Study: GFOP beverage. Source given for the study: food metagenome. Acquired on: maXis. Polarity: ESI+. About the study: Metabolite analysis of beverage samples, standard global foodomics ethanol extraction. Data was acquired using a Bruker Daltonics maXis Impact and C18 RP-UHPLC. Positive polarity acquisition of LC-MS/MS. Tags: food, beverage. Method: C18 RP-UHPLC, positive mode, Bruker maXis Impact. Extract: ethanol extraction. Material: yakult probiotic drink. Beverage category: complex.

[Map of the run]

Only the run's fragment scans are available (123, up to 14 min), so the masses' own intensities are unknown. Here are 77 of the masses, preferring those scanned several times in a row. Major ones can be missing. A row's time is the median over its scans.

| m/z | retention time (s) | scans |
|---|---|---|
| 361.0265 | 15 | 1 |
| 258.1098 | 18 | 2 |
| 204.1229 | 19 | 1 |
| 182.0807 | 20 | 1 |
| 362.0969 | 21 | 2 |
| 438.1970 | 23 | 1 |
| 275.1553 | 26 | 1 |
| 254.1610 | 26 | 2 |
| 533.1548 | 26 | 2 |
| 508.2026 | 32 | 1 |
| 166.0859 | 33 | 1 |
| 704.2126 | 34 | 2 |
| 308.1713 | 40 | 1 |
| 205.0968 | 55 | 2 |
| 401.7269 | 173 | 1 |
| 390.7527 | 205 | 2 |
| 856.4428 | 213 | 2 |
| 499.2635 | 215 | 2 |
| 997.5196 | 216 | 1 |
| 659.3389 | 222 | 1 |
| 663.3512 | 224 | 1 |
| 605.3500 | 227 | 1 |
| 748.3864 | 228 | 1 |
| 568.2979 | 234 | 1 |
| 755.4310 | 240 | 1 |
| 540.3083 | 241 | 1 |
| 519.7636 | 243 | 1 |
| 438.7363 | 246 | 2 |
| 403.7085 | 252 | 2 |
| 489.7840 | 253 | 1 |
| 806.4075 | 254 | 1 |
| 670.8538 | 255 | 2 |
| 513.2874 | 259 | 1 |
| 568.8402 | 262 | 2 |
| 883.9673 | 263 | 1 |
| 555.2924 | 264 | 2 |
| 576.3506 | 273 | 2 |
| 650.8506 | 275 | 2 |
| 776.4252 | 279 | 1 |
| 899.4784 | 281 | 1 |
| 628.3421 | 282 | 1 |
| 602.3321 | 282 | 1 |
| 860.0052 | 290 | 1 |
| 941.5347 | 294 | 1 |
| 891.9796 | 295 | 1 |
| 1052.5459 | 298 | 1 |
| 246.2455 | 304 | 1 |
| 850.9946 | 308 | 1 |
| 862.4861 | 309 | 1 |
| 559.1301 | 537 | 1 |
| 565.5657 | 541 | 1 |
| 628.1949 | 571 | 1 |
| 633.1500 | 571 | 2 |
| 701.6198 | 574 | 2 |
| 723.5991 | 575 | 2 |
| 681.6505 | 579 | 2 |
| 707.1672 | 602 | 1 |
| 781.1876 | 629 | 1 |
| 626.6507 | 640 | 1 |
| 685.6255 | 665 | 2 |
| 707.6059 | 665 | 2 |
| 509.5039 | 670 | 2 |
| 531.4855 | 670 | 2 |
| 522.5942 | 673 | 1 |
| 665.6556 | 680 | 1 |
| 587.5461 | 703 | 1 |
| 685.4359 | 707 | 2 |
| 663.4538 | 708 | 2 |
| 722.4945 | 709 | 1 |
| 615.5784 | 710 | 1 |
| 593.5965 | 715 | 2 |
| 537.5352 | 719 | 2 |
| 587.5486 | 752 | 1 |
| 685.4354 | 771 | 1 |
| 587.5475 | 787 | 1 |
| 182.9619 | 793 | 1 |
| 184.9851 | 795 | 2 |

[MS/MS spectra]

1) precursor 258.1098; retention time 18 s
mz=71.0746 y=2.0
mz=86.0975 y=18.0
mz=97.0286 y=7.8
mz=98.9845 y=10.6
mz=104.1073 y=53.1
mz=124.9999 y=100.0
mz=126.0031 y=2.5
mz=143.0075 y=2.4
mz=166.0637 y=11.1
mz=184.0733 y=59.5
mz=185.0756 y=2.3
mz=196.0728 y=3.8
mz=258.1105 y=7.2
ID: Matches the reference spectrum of Glycero-3-phosphocholine. Formula C8H20NO6P, ion [M+H]+, structure C[N+](C)(C)CCOP(=O)([O-])OCC(O)CO. Belongs to Lipids and lipid-like molecules > Glycerophospholipids.
Assigned peaks: 258.1105: C8H21NO6P+ precursor; 184.0733: C5H15NO4P+ phosphocholine head group; 166.0637: C5H13NO3P+ loss of C3H8O3; 124.9999: C2H6O4P+; 104.1073: C5H14NO+ choline; 98.9845: H4O4P+; 86.0975: C5H12N+

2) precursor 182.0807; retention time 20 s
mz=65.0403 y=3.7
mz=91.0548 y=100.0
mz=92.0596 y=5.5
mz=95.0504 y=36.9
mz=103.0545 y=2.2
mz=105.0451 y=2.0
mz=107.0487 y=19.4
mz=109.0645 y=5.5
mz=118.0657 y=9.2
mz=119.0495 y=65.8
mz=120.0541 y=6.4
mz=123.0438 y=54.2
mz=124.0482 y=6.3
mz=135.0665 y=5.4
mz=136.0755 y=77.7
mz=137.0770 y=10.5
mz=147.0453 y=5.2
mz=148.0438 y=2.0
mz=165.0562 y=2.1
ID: Level 2: Tyrosine | C9H11NO3 | [M+H]+ | NC(Cc1ccc(O)cc1)C(=O)O. (Organic acids and derivatives / Carboxylic acids and derivatives).
Assigned peaks: 147.0453: C9H7O2+ loss of H2O + NH3; 136.0755: C8H10NO+ tyrosine immonium; 123.0438: C7H7O2+ loss of C2H5NO; 119.0495: C8H7O+ loss of CH5NO2; 118.0657: C8H8N+ loss of CH2O2 + H2O; 109.0645: C7H9O+ loss of C2H3NO2; 107.0487: C7H7O+ hydroxybenzyl; 103.0545: C8H7+ loss of CH5NO3; 95.0504: C6H7O+ loss of C3H5NO2; 91.0548: C7H7+ benzyl/tropylium

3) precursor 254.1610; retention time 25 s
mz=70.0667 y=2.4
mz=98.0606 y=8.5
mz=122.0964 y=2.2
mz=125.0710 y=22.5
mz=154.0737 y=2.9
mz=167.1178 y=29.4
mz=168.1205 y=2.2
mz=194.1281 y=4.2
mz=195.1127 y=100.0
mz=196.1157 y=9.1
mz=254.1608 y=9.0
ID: Tentatively Verpacamide A, NC(N)=NCCCC1NC(=O)C2CCCN2C1=O or a related isomer (C11H19N5O2, [M+H]+). Estimated probability 0.68. Likely class: Carboxylic acids and derivatives.
Assigned peaks: 254.1608: C11H20N5O2+ precursor; 195.1127: C10H15N2O2+ loss of CH5N3; 194.1281: C10H16N3O+ loss of CH4N2O; 167.1178: C9H15N2O+ loss of C2H5N3O; 125.0710: C6H9N2O+; 98.0606: C5H8NO+

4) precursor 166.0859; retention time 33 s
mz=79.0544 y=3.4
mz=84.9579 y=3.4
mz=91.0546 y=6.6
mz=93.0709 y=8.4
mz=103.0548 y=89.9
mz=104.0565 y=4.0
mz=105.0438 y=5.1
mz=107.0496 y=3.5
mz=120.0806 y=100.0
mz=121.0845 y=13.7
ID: [M+H]+, C9H11NO2, NC(Cc1ccccc1)C(=O)O, Phenylalanine [level 2]. Belongs to Organic acids and derivatives > Carboxylic acids and derivatives.
Assigned peaks: 120.0806: C8H10N+ phenylalanine immonium; 103.0548: C8H7+ loss of CH5NO2; 93.0709: C7H9+ loss of C2H3NO2; 91.0546: C7H7+ benzyl/tropylium; 79.0544: C6H7+ loss of C3H5NO2

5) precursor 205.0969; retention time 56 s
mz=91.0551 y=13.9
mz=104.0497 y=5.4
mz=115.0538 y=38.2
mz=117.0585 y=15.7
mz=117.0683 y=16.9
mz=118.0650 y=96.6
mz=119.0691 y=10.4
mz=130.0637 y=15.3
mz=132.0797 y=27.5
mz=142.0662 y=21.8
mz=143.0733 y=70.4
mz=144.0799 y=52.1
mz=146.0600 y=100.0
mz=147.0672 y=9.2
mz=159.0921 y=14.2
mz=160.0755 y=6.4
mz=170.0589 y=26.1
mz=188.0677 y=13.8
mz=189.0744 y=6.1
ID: [M+H]+ of Tryptophan (C11H12N2O2); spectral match. NC(Cc1c[nH]c2ccccc12)C(=O)O. Belongs to Organoheterocyclic compounds > Indoles and derivatives.
Assigned peaks: 170.0589: C11H8NO+ loss of H2O + NH3; 159.0921: C10H11N2+ tryptophan immonium; 146.0600: C9H8NO+ loss of C2H5NO; 144.0799: C10H10N+ loss of CH3NO2; 143.0733: C10H9N+•; 142.0662: C10H8N+ loss of CH5NO2; 132.0797: C9H10N+ loss of C2H3NO2; 118.0650: C8H8N+ loss of C3H5NO2; 117.0585: C8H7N+•; 115.0538: C9H7+ loss of C2H6N2O2; 91.0551: C7H7+

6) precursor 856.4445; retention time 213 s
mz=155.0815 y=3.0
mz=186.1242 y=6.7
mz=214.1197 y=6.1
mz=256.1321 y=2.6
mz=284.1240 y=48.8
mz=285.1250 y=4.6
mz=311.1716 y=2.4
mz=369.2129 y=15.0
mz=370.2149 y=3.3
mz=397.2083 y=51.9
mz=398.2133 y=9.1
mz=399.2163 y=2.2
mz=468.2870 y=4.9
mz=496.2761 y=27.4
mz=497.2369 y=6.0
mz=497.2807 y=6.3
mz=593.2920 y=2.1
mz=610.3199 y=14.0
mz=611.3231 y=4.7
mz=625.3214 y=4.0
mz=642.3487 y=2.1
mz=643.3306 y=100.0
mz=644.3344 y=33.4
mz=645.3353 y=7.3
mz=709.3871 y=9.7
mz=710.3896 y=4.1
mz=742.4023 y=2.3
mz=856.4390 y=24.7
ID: C37H62N9O14+; most likely C37H61N9O14 as [M+H]+. No structure assigned. Estimated probability 0.85. Likely class: Carboxylic acids and derivatives.
Assigned peaks: 856.4390: C37H62N9O14+ precursor; 214.1197: C9H16N3O3+; 186.1242: C8H16N3O2+
Structure candidates for C37H61N9O14 [M+H]+, most likely first: CCC(C)C(NC(=O)C(CCC(=O)O)NC(=O)CNC(=O)C1CCCN1C(=O)C(NC(=O)C(N)CC(N)=O)C(C)C)C(=O)NC(C(=O)NC(CCC(=O)O)C(=O)O)C(C)C (in silico) (0.07); CC(C)CC(NC(=O)C(CCC(=O)O)NC(=O)CNC(=O)C1CCCN1C(=O)C(NC(=O)C(N)CC(N)=O)C(C)C)C(=O)NC(C(=O)NC(CCC(=O)O)C(=O)O)C(C)C (in silico) (0.04); not listed (0.89)

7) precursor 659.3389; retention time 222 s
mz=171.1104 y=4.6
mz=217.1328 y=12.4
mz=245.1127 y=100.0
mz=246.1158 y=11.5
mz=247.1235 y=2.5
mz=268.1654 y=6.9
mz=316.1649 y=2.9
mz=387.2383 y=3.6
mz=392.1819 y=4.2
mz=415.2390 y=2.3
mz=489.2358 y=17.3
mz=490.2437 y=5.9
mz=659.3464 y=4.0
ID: Likely CC(NC(=O)C(N)C(C)C)C(=O)N1CCCC1C(=O)NC(Cc1ccccc1)C(=O)N1CCCC1C(=O)NC(CCC(=O)O)C(=O)O or a close isomer (C32H46N6O9, [M+H]+). Estimated probability 0.80. Likely class: Carboxylic acids and derivatives.
Assigned peaks: 659.3464: C32H47N6O9+ precursor; 490.2437: C26H36NO8+; 392.1819: C19H26N3O6+; 268.1654: C13H22N3O3+; 245.1127: C10H17N2O5+; 217.1328: C13H17N2O+

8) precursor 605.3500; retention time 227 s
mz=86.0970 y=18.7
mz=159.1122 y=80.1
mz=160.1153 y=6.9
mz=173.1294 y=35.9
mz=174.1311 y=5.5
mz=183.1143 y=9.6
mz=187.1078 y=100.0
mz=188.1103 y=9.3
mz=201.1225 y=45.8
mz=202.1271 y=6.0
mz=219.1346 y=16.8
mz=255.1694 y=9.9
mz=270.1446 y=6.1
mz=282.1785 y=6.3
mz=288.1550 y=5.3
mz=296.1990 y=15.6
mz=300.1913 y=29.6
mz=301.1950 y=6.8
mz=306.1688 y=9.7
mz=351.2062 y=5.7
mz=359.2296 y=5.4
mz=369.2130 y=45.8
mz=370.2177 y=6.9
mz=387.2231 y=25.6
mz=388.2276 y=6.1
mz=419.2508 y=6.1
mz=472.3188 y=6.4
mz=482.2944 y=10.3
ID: Tentatively CC(C)CC(NC(=O)C(CO)NC(=O)C(CC(C)C)NC(=O)C(NC(=O)C(N)CO)C(C)C)C(=O)NC(CO)C(=O)O or a related isomer (C26H48N6O10, [M+H]+). Estimated probability 0.51.
Assigned peaks: 419.2508: C18H35N4O7+; 359.2296: C16H31N4O5+; 300.1913: C14H26N3O4+; 288.1550: C12H22N3O5+; 270.1446: C12H20N3O4+; 255.1694: C13H23N2O3+; 201.1225: C9H17N2O3+; 187.1078: C8H15N2O3+; 173.1294: C8H17N2O2+; 159.1122: C7H15N2O2+; 86.0970: C5H12N+
Structure candidates for C26H48N6O10 [M+H]+, most likely first: CC(C)CC(NC(=O)C(CO)NC(=O)C(CC(C)C)NC(=O)C(NC(=O)C(N)CO)C(C)C)C(=O)NC(CO)C(=O)O (0.18); not listed (0.82)

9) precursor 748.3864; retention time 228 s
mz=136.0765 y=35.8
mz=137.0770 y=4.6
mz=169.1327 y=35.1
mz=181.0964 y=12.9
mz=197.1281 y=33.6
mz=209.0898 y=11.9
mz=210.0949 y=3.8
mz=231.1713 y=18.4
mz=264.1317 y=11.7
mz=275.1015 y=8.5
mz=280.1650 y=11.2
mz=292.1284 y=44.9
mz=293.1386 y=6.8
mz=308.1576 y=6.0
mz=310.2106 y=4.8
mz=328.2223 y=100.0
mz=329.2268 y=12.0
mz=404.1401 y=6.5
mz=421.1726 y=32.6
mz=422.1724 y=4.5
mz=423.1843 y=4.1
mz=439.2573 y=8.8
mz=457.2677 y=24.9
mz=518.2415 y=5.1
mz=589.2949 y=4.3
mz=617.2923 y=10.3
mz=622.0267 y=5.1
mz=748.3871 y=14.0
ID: Tentatively CC(C)CC(NC(=O)C(NC(=O)C1CCCN1C(=O)C(CCC(=O)O)NC(=O)C(CCC(N)=O)NC(=O)C(N)Cc1ccc(O)cc1)C(C)C)C(=O)O or a related isomer (C35H53N7O11, [M+H]+). Estimated probability 0.51.
Assigned peaks: 748.3871: C35H54N7O11+ precursor; 518.2415: C27H36NO9+; 422.1724: C23H24N3O5+; 308.1576: C10H22N5O6+; 292.1284: C14H18N3O4+; 280.1650: C14H22N3O3+; 231.1713: C11H23N2O3+; 197.1281: C10H17N2O2+; 181.0964: C9H13N2O2+; 169.1327: C9H17N2O+; 136.0765: C8H10NO+

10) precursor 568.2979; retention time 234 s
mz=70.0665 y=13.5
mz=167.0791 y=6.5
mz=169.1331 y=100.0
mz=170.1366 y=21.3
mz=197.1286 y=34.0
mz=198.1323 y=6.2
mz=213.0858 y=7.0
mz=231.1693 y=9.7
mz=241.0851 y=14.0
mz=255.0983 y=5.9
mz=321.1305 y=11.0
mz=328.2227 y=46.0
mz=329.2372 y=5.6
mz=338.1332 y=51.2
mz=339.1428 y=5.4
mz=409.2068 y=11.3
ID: C26H42N5O9+; most likely C26H41N5O9 as [M+H]+. No structure assigned. Estimated probability 0.95. Likely class: Polypeptides.
Assigned peaks: 409.2068: C19H29N4O6+; 339.1428: C17H23O7+; 328.2227: C16H30N3O4+; 321.1305: C12H21N2O8+; 255.0983: C11H15N2O5+; 241.0851: C15H13O3+; 231.1693: C11H23N2O3+; 197.1286: C10H17N2O2+; 169.1331: C9H17N2O+
Structure candidates for C26H41N5O9 [M+H]+, most likely first: CC(C)CC(NC(=O)C(NC(=O)C1CCCN1C(=O)C(CCC(=O)O)NC(=O)C1CCC(=O)N1)C(C)C)C(=O)O (in silico) (0.08); CCC(C)C(NC(=O)C(NC(=O)C1CCCN1C(=O)C(CCC(=O)O)NC(=O)C1CCC(=O)N1)C(C)C)C(=O)O (in silico) (0.03); not listed (0.89)

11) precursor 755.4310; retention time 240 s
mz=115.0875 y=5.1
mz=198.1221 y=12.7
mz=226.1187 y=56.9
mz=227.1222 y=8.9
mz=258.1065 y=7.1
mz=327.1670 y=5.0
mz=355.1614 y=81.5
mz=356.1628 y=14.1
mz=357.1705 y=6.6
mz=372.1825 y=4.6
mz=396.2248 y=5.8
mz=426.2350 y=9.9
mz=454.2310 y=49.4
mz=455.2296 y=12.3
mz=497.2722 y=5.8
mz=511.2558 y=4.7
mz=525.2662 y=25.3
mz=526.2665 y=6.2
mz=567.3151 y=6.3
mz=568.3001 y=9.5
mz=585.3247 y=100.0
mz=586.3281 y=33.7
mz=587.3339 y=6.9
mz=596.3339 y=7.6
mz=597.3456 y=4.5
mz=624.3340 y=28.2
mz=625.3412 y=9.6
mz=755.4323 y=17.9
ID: C34H59N8O11+; most likely C34H58N8O11 as [M+H]+. No structure assigned. Estimated probability 0.91.
Assigned peaks: 755.4323: C34H59N8O11+ precursor; 511.2558: C26H39O10+; 455.2296: C23H35O9+; 226.1187: C10H16N3O3+; 198.1221: C7H14N6O+•; 115.0875: C5H11N2O+

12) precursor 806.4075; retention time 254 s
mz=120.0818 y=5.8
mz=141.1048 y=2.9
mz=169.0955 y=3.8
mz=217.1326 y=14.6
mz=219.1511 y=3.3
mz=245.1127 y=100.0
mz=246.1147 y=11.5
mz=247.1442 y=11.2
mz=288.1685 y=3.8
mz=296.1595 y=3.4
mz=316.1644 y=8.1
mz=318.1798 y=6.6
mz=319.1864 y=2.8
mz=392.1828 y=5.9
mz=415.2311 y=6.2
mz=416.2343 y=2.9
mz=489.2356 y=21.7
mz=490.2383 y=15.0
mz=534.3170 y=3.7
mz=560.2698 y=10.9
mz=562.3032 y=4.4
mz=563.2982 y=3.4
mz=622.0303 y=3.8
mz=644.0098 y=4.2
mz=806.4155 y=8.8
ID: Tentatively CC(NC(=O)C(NC(=O)C(N)Cc1ccccc1)C(C)C)C(=O)N1CCCC1C(=O)NC(Cc1ccccc1)C(=O)N1CCCC1C(=O)NC(CCC(=O)O)C(=O)O or a related isomer (C41H55N7O10, [M+H]+). Estimated probability 0.50. Likely class: Carboxylic acids and derivatives. A better scan would help confirm this.
Assigned peaks: 806.4155: C41H56N7O10+ precursor; 247.1442: C14H19N2O2+; 245.1127: C10H17N2O5+; 217.1326: C13H17N2O+; 120.0818: C8H10N+

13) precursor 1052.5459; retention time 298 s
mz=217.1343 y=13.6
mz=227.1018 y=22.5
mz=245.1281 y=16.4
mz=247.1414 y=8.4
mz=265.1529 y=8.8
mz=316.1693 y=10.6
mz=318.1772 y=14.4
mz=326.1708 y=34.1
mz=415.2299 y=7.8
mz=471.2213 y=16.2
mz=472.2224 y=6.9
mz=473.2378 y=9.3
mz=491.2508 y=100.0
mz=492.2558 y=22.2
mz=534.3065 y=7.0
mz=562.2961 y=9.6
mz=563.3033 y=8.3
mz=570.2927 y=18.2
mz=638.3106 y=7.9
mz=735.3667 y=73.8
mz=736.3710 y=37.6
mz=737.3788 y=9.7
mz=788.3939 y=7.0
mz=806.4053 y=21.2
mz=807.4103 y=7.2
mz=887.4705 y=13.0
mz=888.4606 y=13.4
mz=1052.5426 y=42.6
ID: Tentatively CC(NC(=O)C(NC(=O)C(N)Cc1ccccc1)C(C)C)C(=O)N1CCCC1C(=O)NC(Cc1ccccc1)C(=O)N1CCCC1C(=O)NC(CCC(=O)O)C(=O)NC(C(=O)NC(Cc1ccccc1)C(=O)O)C(C)C or a related isomer (C55H73N9O12, [M+H]+). Estimated probability 0.67. Likely class: Carboxylic acids and derivatives.
Assigned peaks: 1052.5426: C55H74N9O12+ precursor; 245.1281: C14H17N2O2+; 227.1018: C10H15N2O4+; 217.1343: C13H17N2O+

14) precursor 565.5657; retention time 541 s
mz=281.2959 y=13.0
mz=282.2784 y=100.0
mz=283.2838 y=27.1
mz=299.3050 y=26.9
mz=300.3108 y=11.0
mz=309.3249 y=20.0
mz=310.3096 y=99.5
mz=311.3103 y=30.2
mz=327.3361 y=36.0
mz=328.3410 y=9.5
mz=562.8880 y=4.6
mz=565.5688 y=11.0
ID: Tentatively N-[2-(hexadecanoylamino)ethyl]octadecanamide, CCCCCCCCCCCCCCCCCC(=O)NCCNC(=O)CCCCCCCCCCCCCCC or a related isomer (C36H72N2O2, [M+H]+). Estimated probability 0.52. Likely class: Fatty Acyls.
Assigned peaks: 565.5688: C36H73N2O2+ precursor; 327.3361: C20H43N2O+; 310.3096: C20H40NO+; 309.3249: C20H41N2+; 299.3050: C18H39N2O+; 282.2784: C18H36NO+; 281.2959: C18H37N2+
Structure candidates for C36H72N2O2 [M+H]+, most likely first: N-[2-(hexadecanoylamino)ethyl]octadecanamide, CCCCCCCCCCCCCCCCCC(=O)NCCNC(=O)CCCCCCCCCCCCCCC (0.43); not listed (0.57)

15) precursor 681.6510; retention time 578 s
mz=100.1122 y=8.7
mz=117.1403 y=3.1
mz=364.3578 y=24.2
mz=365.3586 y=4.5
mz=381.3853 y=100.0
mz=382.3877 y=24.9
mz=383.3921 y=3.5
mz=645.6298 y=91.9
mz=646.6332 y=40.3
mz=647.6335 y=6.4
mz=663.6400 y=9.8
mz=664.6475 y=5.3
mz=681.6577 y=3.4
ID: Tentatively CCCCCCC(O)CCCCCCCCCCC(=O)NCCCCCCNC(=O)CCCCCCCCCCC(O)CCCCCC or a related isomer (C42H84N2O4, [M+H]+). Estimated probability 0.51. Likely class: Fatty Acyls.
Assigned peaks: 681.6577: C42H85N2O4+ precursor; 663.6400: C42H83N2O3+ loss of H2O; 645.6298: C42H81N2O2+ loss of 2 H2O; 381.3853: C24H49N2O+; 364.3578: C24H46NO+; 100.1122: C6H14N+

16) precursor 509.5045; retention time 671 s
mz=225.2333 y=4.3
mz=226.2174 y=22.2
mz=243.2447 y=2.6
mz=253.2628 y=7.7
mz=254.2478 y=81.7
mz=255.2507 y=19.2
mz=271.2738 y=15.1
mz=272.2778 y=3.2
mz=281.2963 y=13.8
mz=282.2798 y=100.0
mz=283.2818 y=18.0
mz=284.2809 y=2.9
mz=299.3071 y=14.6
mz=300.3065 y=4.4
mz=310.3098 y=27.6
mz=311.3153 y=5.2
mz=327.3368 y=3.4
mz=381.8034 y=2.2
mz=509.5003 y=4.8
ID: Tentatively N-[2-(tetradecanoylamino)ethyl]hexadecanamide, CCCCCCCCCCCCCCCC(=O)NCCNC(=O)CCCCCCCCCCCCC or a related isomer (C32H64N2O2, [M+H]+). Estimated probability 0.50. Likely class: Fatty Acyls.
Assigned peaks: 509.5003: C32H65N2O2+ precursor; 310.3098: C20H40NO+; 299.3071: C18H39N2O+; 282.2798: C18H36NO+; 281.2963: C18H37N2+; 271.2738: C16H35N2O+; 254.2478: C16H32NO+; 253.2628: C16H33N2+; 226.2174: C14H28NO+; 225.2333: C14H29N2+

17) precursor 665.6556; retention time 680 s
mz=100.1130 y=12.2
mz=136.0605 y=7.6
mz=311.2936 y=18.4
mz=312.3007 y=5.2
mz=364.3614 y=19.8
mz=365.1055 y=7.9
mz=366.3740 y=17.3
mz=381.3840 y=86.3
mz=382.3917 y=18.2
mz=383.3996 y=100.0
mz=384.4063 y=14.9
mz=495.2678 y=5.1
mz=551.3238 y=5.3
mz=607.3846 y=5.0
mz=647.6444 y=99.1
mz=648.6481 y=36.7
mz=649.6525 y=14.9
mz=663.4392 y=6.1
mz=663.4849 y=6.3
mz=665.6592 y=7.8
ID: C42H85N2O3+; most likely C42H84N2O3 as [M+H]+. No structure assigned. Estimated probability 0.98.
Assigned peaks: 665.6592: C42H85N2O3+ precursor; 647.6444: C42H83N2O2+ loss of H2O; 383.3996: C24H51N2O+; 381.3840: C24H49N2O+; 366.3740: C24H48NO+; 311.2936: C20H39O2+; 100.1130: C6H14N+
Structure candidates for C42H84N2O3 [M+H]+, most likely first: CCCCCCCCCCCCCCCCCC(=O)NCCCCCCNC(=O)CCCCCCCCCCC(O)CCCCCC (in silico) (0.19); not listed (0.81)

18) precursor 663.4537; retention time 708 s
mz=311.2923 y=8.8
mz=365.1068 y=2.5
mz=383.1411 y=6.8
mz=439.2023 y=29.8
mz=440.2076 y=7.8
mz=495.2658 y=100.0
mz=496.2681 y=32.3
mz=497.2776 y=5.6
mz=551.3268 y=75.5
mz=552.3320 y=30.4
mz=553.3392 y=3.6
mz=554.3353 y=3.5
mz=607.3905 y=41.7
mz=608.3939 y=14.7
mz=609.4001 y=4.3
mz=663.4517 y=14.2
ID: Level 2: Tris(2,4-di-tert-butylphenyl)phosphate | C42H63O4P | [M+H]+ | CC(C)(C)c1ccc(OP(=O)(Oc2ccc(C(C)(C)C)cc2C(C)(C)C)Oc2ccc(C(C)(C)C)cc2C(C)(C)C)c(C(C)(C)C)c1. Class: Organic phosphoric acids and derivatives.
Assigned peaks: 663.4517: C42H64O4P+ precursor; 607.3905: C38H56O4P+ loss of C4H8; 551.3268: C34H48O4P+; 495.2658: C30H40O4P+; 439.2023: C26H32O4P+; 383.1411: C22H24O4P+

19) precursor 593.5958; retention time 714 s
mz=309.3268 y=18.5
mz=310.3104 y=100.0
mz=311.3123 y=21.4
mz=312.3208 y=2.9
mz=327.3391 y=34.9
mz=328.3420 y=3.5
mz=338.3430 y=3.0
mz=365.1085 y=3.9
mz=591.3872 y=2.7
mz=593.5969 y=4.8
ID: Likely CCCCCCCCCCCCCCCCCC(=O)NCCNC(=O)CCCCCCCCCCCCCCCCC or a close isomer (C38H76N2O2, [M+H]+). Estimated probability 0.75. Likely class: Fatty Acyls.
Assigned peaks: 593.5969: C38H77N2O2+ precursor; 327.3391: C20H43N2O+; 310.3104: C20H40NO+; 309.3268: C20H41N2+

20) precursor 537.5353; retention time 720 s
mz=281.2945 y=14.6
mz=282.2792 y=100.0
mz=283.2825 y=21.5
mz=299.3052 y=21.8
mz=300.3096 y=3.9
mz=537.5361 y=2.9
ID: Tentatively N-[2-(hexadecanoylamino)ethyl]hexadecanamide, CCCCCCCCCCCCCCCC(=O)NCCNC(=O)CCCCCCCCCCCCCCC or a related isomer (C34H68N2O2, [M+H]+). Estimated probability 0.68. Likely class: Fatty Acyls.
Assigned peaks: 537.5361: C34H69N2O2+ precursor; 299.3052: C18H39N2O+; 282.2792: C18H36NO+; 281.2945: C18H37N2+

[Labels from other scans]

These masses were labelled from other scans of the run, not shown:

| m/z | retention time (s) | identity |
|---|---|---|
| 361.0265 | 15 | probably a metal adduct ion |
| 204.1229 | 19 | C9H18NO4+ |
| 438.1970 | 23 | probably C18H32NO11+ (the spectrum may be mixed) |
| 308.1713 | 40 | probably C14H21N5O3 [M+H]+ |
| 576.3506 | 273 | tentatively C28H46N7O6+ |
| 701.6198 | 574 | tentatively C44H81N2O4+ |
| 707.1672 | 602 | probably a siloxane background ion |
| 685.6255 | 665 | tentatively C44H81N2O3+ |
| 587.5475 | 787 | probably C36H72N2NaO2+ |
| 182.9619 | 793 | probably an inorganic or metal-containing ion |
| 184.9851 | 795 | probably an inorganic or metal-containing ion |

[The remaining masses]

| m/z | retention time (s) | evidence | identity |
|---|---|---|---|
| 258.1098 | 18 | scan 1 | putatively Glycero-3-phosphocholine, C8H20NO6P [M+H]+ |
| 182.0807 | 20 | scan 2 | putatively Tyrosine, C9H11NO3 [M+H]+ |
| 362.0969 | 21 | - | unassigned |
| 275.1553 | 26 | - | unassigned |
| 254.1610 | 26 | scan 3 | tentatively Verpacamide A or an isomer, C11H19N5O2 [M+H]+ |
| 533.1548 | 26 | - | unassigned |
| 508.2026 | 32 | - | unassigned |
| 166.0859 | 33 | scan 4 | putatively Phenylalanine, C9H11NO2 [M+H]+ |
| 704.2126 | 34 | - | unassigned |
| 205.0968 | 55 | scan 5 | putatively Tryptophan, C11H12N2O2 [M+H]+ |
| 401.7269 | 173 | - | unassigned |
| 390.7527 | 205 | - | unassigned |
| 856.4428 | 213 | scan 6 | probably C37H61N9O14 [M+H]+ |
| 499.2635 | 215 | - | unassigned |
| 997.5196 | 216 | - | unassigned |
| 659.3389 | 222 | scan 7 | likely CC(NC(=O)C(N)C(C)C)C(=O)N1CCCC1C(=O)NC(Cc1ccccc1)C(=O)N1CCCC1C(=O)NC(CCC(=O)O)C(=O)O or an isomer, C32H46N6O9 [M+H]+ |
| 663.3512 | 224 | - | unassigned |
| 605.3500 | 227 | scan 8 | tentatively CC(C)CC(NC(=O)C(CO)NC(=O)C(CC(C)C)NC(=O)C(NC(=O)C(N)CO)C(C)C)C(=O)NC(CO)C(=O)O or an isomer, C26H48N6O10 [M+H]+ |
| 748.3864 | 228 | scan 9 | tentatively CC(C)CC(NC(=O)C(NC(=O)C1CCCN1C(=O)C(CCC(=O)O)NC(=O)C(CCC(N)=O)NC(=O)C(N)Cc1ccc(O)cc1)C(C)C)C(=O)O or an isomer, C35H53N7O11 [M+H]+ |
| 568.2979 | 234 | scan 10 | probably C26H41N5O9 [M+H]+ |
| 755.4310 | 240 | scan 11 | probably C34H58N8O11 [M+H]+ |
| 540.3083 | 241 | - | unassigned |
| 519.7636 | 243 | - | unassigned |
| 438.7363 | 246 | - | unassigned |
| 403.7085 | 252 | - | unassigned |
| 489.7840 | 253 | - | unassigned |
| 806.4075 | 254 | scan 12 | tentatively CC(NC(=O)C(NC(=O)C(N)Cc1ccccc1)C(C)C)C(=O)N1CCCC1C(=O)NC(Cc1ccccc1)C(=O)N1CCCC1C(=O)NC(CCC(=O)O)C(=O)O or an isomer, C41H55N7O10 [M+H]+ |
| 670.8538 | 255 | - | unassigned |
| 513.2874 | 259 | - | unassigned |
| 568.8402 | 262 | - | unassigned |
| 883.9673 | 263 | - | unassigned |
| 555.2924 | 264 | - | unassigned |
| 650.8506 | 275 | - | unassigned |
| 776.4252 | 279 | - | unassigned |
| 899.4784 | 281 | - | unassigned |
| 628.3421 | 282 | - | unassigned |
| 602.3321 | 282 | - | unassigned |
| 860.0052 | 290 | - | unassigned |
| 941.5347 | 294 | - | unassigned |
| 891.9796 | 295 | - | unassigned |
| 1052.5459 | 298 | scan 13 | tentatively CC(NC(=O)C(NC(=O)C(N)Cc1ccccc1)C(C)C)C(=O)N1CCCC1C(=O)NC(Cc1ccccc1)C(=O)N1CCCC1C(=O)NC(CCC(=O)O)C(=O)NC(C(=O)NC(Cc1ccccc1)C(=O)O)C(C)C or an isomer, C55H73N9O12 [M+H]+ |
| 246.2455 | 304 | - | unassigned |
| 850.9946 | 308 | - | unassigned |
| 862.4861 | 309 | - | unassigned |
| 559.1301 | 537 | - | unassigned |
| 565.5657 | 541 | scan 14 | tentatively N-[2-(hexadecanoylamino)ethyl]octadecanamide or an isomer, C36H72N2O2 [M+H]+, usually a lab contaminant |
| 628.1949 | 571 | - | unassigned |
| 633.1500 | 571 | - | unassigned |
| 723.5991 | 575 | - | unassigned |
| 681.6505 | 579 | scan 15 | tentatively CCCCCCC(O)CCCCCCCCCCC(=O)NCCCCCCNC(=O)CCCCCCCCCCC(O)CCCCCC or an isomer, C42H84N2O4 [M+H]+, usually a lab contaminant |
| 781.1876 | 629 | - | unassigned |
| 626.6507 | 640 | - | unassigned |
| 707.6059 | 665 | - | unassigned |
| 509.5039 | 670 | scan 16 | tentatively N-[2-(tetradecanoylamino)ethyl]hexadecanamide or an isomer, C32H64N2O2 [M+H]+, usually a lab contaminant |
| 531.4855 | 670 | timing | probably [M+Na]+ of the molecule that gives 509.5039 (C32H64N2O2), usually a lab contaminant |
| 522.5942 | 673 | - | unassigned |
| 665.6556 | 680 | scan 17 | probably C42H84N2O3 [M+H]+ |
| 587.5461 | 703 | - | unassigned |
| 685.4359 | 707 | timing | probably [M+Na]+ of the molecule that gives 663.4538 (putatively Tris(2,4-di-tert-butylphenyl)phosphate), usually a lab contaminant |
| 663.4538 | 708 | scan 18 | putatively Tris(2,4-di-tert-butylphenyl)phosphate, C42H63O4P [M+H]+, usually a lab contaminant |
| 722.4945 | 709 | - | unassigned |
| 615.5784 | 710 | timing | probably [M+Na]+ of the molecule that gives 593.5965 (C38H76N2O2), usually a lab contaminant |
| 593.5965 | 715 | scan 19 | likely CCCCCCCCCCCCCCCCCC(=O)NCCNC(=O)CCCCCCCCCCCCCCCCC or an isomer, C38H76N2O2 [M+H]+, usually a lab contaminant |
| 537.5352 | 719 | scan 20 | tentatively N-[2-(hexadecanoylamino)ethyl]hexadecanamide or an isomer, C34H68N2O2 [M+H]+, usually a lab contaminant |
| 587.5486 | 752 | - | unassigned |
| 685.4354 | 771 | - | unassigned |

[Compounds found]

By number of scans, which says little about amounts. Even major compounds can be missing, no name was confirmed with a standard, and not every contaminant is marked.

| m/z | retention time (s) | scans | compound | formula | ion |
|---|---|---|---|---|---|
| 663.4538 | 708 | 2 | putatively Tris(2,4-di-tert-butylphenyl)phosphate, usually a lab contaminant | C42H63O4P | [M+H]+ |
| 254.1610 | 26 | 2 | tentatively Verpacamide A or an isomer | C11H19N5O2 | [M+H]+ |
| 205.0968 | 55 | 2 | putatively Tryptophan | C11H12N2O2 | [M+H]+ |
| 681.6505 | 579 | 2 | tentatively CCCCCCC(O)CCCCCCCCCCC(=O)NCCCCCCNC(=O)CCCCCCCCCCC(O)CCCCCC or an isomer, usually a lab contaminant | C42H84N2O4 | [M+H]+ |
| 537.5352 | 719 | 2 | tentatively N-[2-(hexadecanoylamino)ethyl]hexadecanamide or an isomer, usually a lab contaminant | C34H68N2O2 | [M+H]+ |
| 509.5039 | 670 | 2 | tentatively N-[2-(tetradecanoylamino)ethyl]hexadecanamide or an isomer, usually a lab contaminant | C32H64N2O2 | [M+H]+ |
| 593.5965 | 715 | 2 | likely CCCCCCCCCCCCCCCCCC(=O)NCCNC(=O)CCCCCCCCCCCCCCCCC or an isomer, usually a lab contaminant | C38H76N2O2 | [M+H]+ |
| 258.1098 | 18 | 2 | putatively Glycero-3-phosphocholine | C8H20NO6P | [M+H]+ |
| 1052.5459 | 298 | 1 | tentatively CC(NC(=O)C(NC(=O)C(N)Cc1ccccc1)C(C)C)C(=O)N1CCCC1C(=O)NC(Cc1ccccc1)C(=O)N1CCCC1C(=O)NC(CCC(=O)O)C(=O)NC(C(=O)NC(Cc1ccccc1)C(=O)O)C(C)C or an isomer | C55H73N9O12 | [M+H]+ |
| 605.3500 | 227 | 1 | tentatively CC(C)CC(NC(=O)C(CO)NC(=O)C(CC(C)C)NC(=O)C(NC(=O)C(N)CO)C(C)C)C(=O)NC(CO)C(=O)O or an isomer | C26H48N6O10 | [M+H]+ |
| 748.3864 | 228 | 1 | tentatively CC(C)CC(NC(=O)C(NC(=O)C1CCCN1C(=O)C(CCC(=O)O)NC(=O)C(CCC(N)=O)NC(=O)C(N)Cc1ccc(O)cc1)C(C)C)C(=O)O or an isomer | C35H53N7O11 | [M+H]+ |
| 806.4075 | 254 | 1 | tentatively CC(NC(=O)C(NC(=O)C(N)Cc1ccccc1)C(C)C)C(=O)N1CCCC1C(=O)NC(Cc1ccccc1)C(=O)N1CCCC1C(=O)NC(CCC(=O)O)C(=O)O or an isomer | C41H55N7O10 | [M+H]+ |
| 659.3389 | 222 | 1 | likely CC(NC(=O)C(N)C(C)C)C(=O)N1CCCC1C(=O)NC(Cc1ccccc1)C(=O)N1CCCC1C(=O)NC(CCC(=O)O)C(=O)O or an isomer | C32H46N6O9 | [M+H]+ |
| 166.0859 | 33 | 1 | putatively Phenylalanine | C9H11NO2 | [M+H]+ |
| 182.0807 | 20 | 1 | putatively Tyrosine | C9H11NO3 | [M+H]+ |
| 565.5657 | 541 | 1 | tentatively N-[2-(hexadecanoylamino)ethyl]octadecanamide or an isomer, usually a lab contaminant | C36H72N2O2 | [M+H]+ |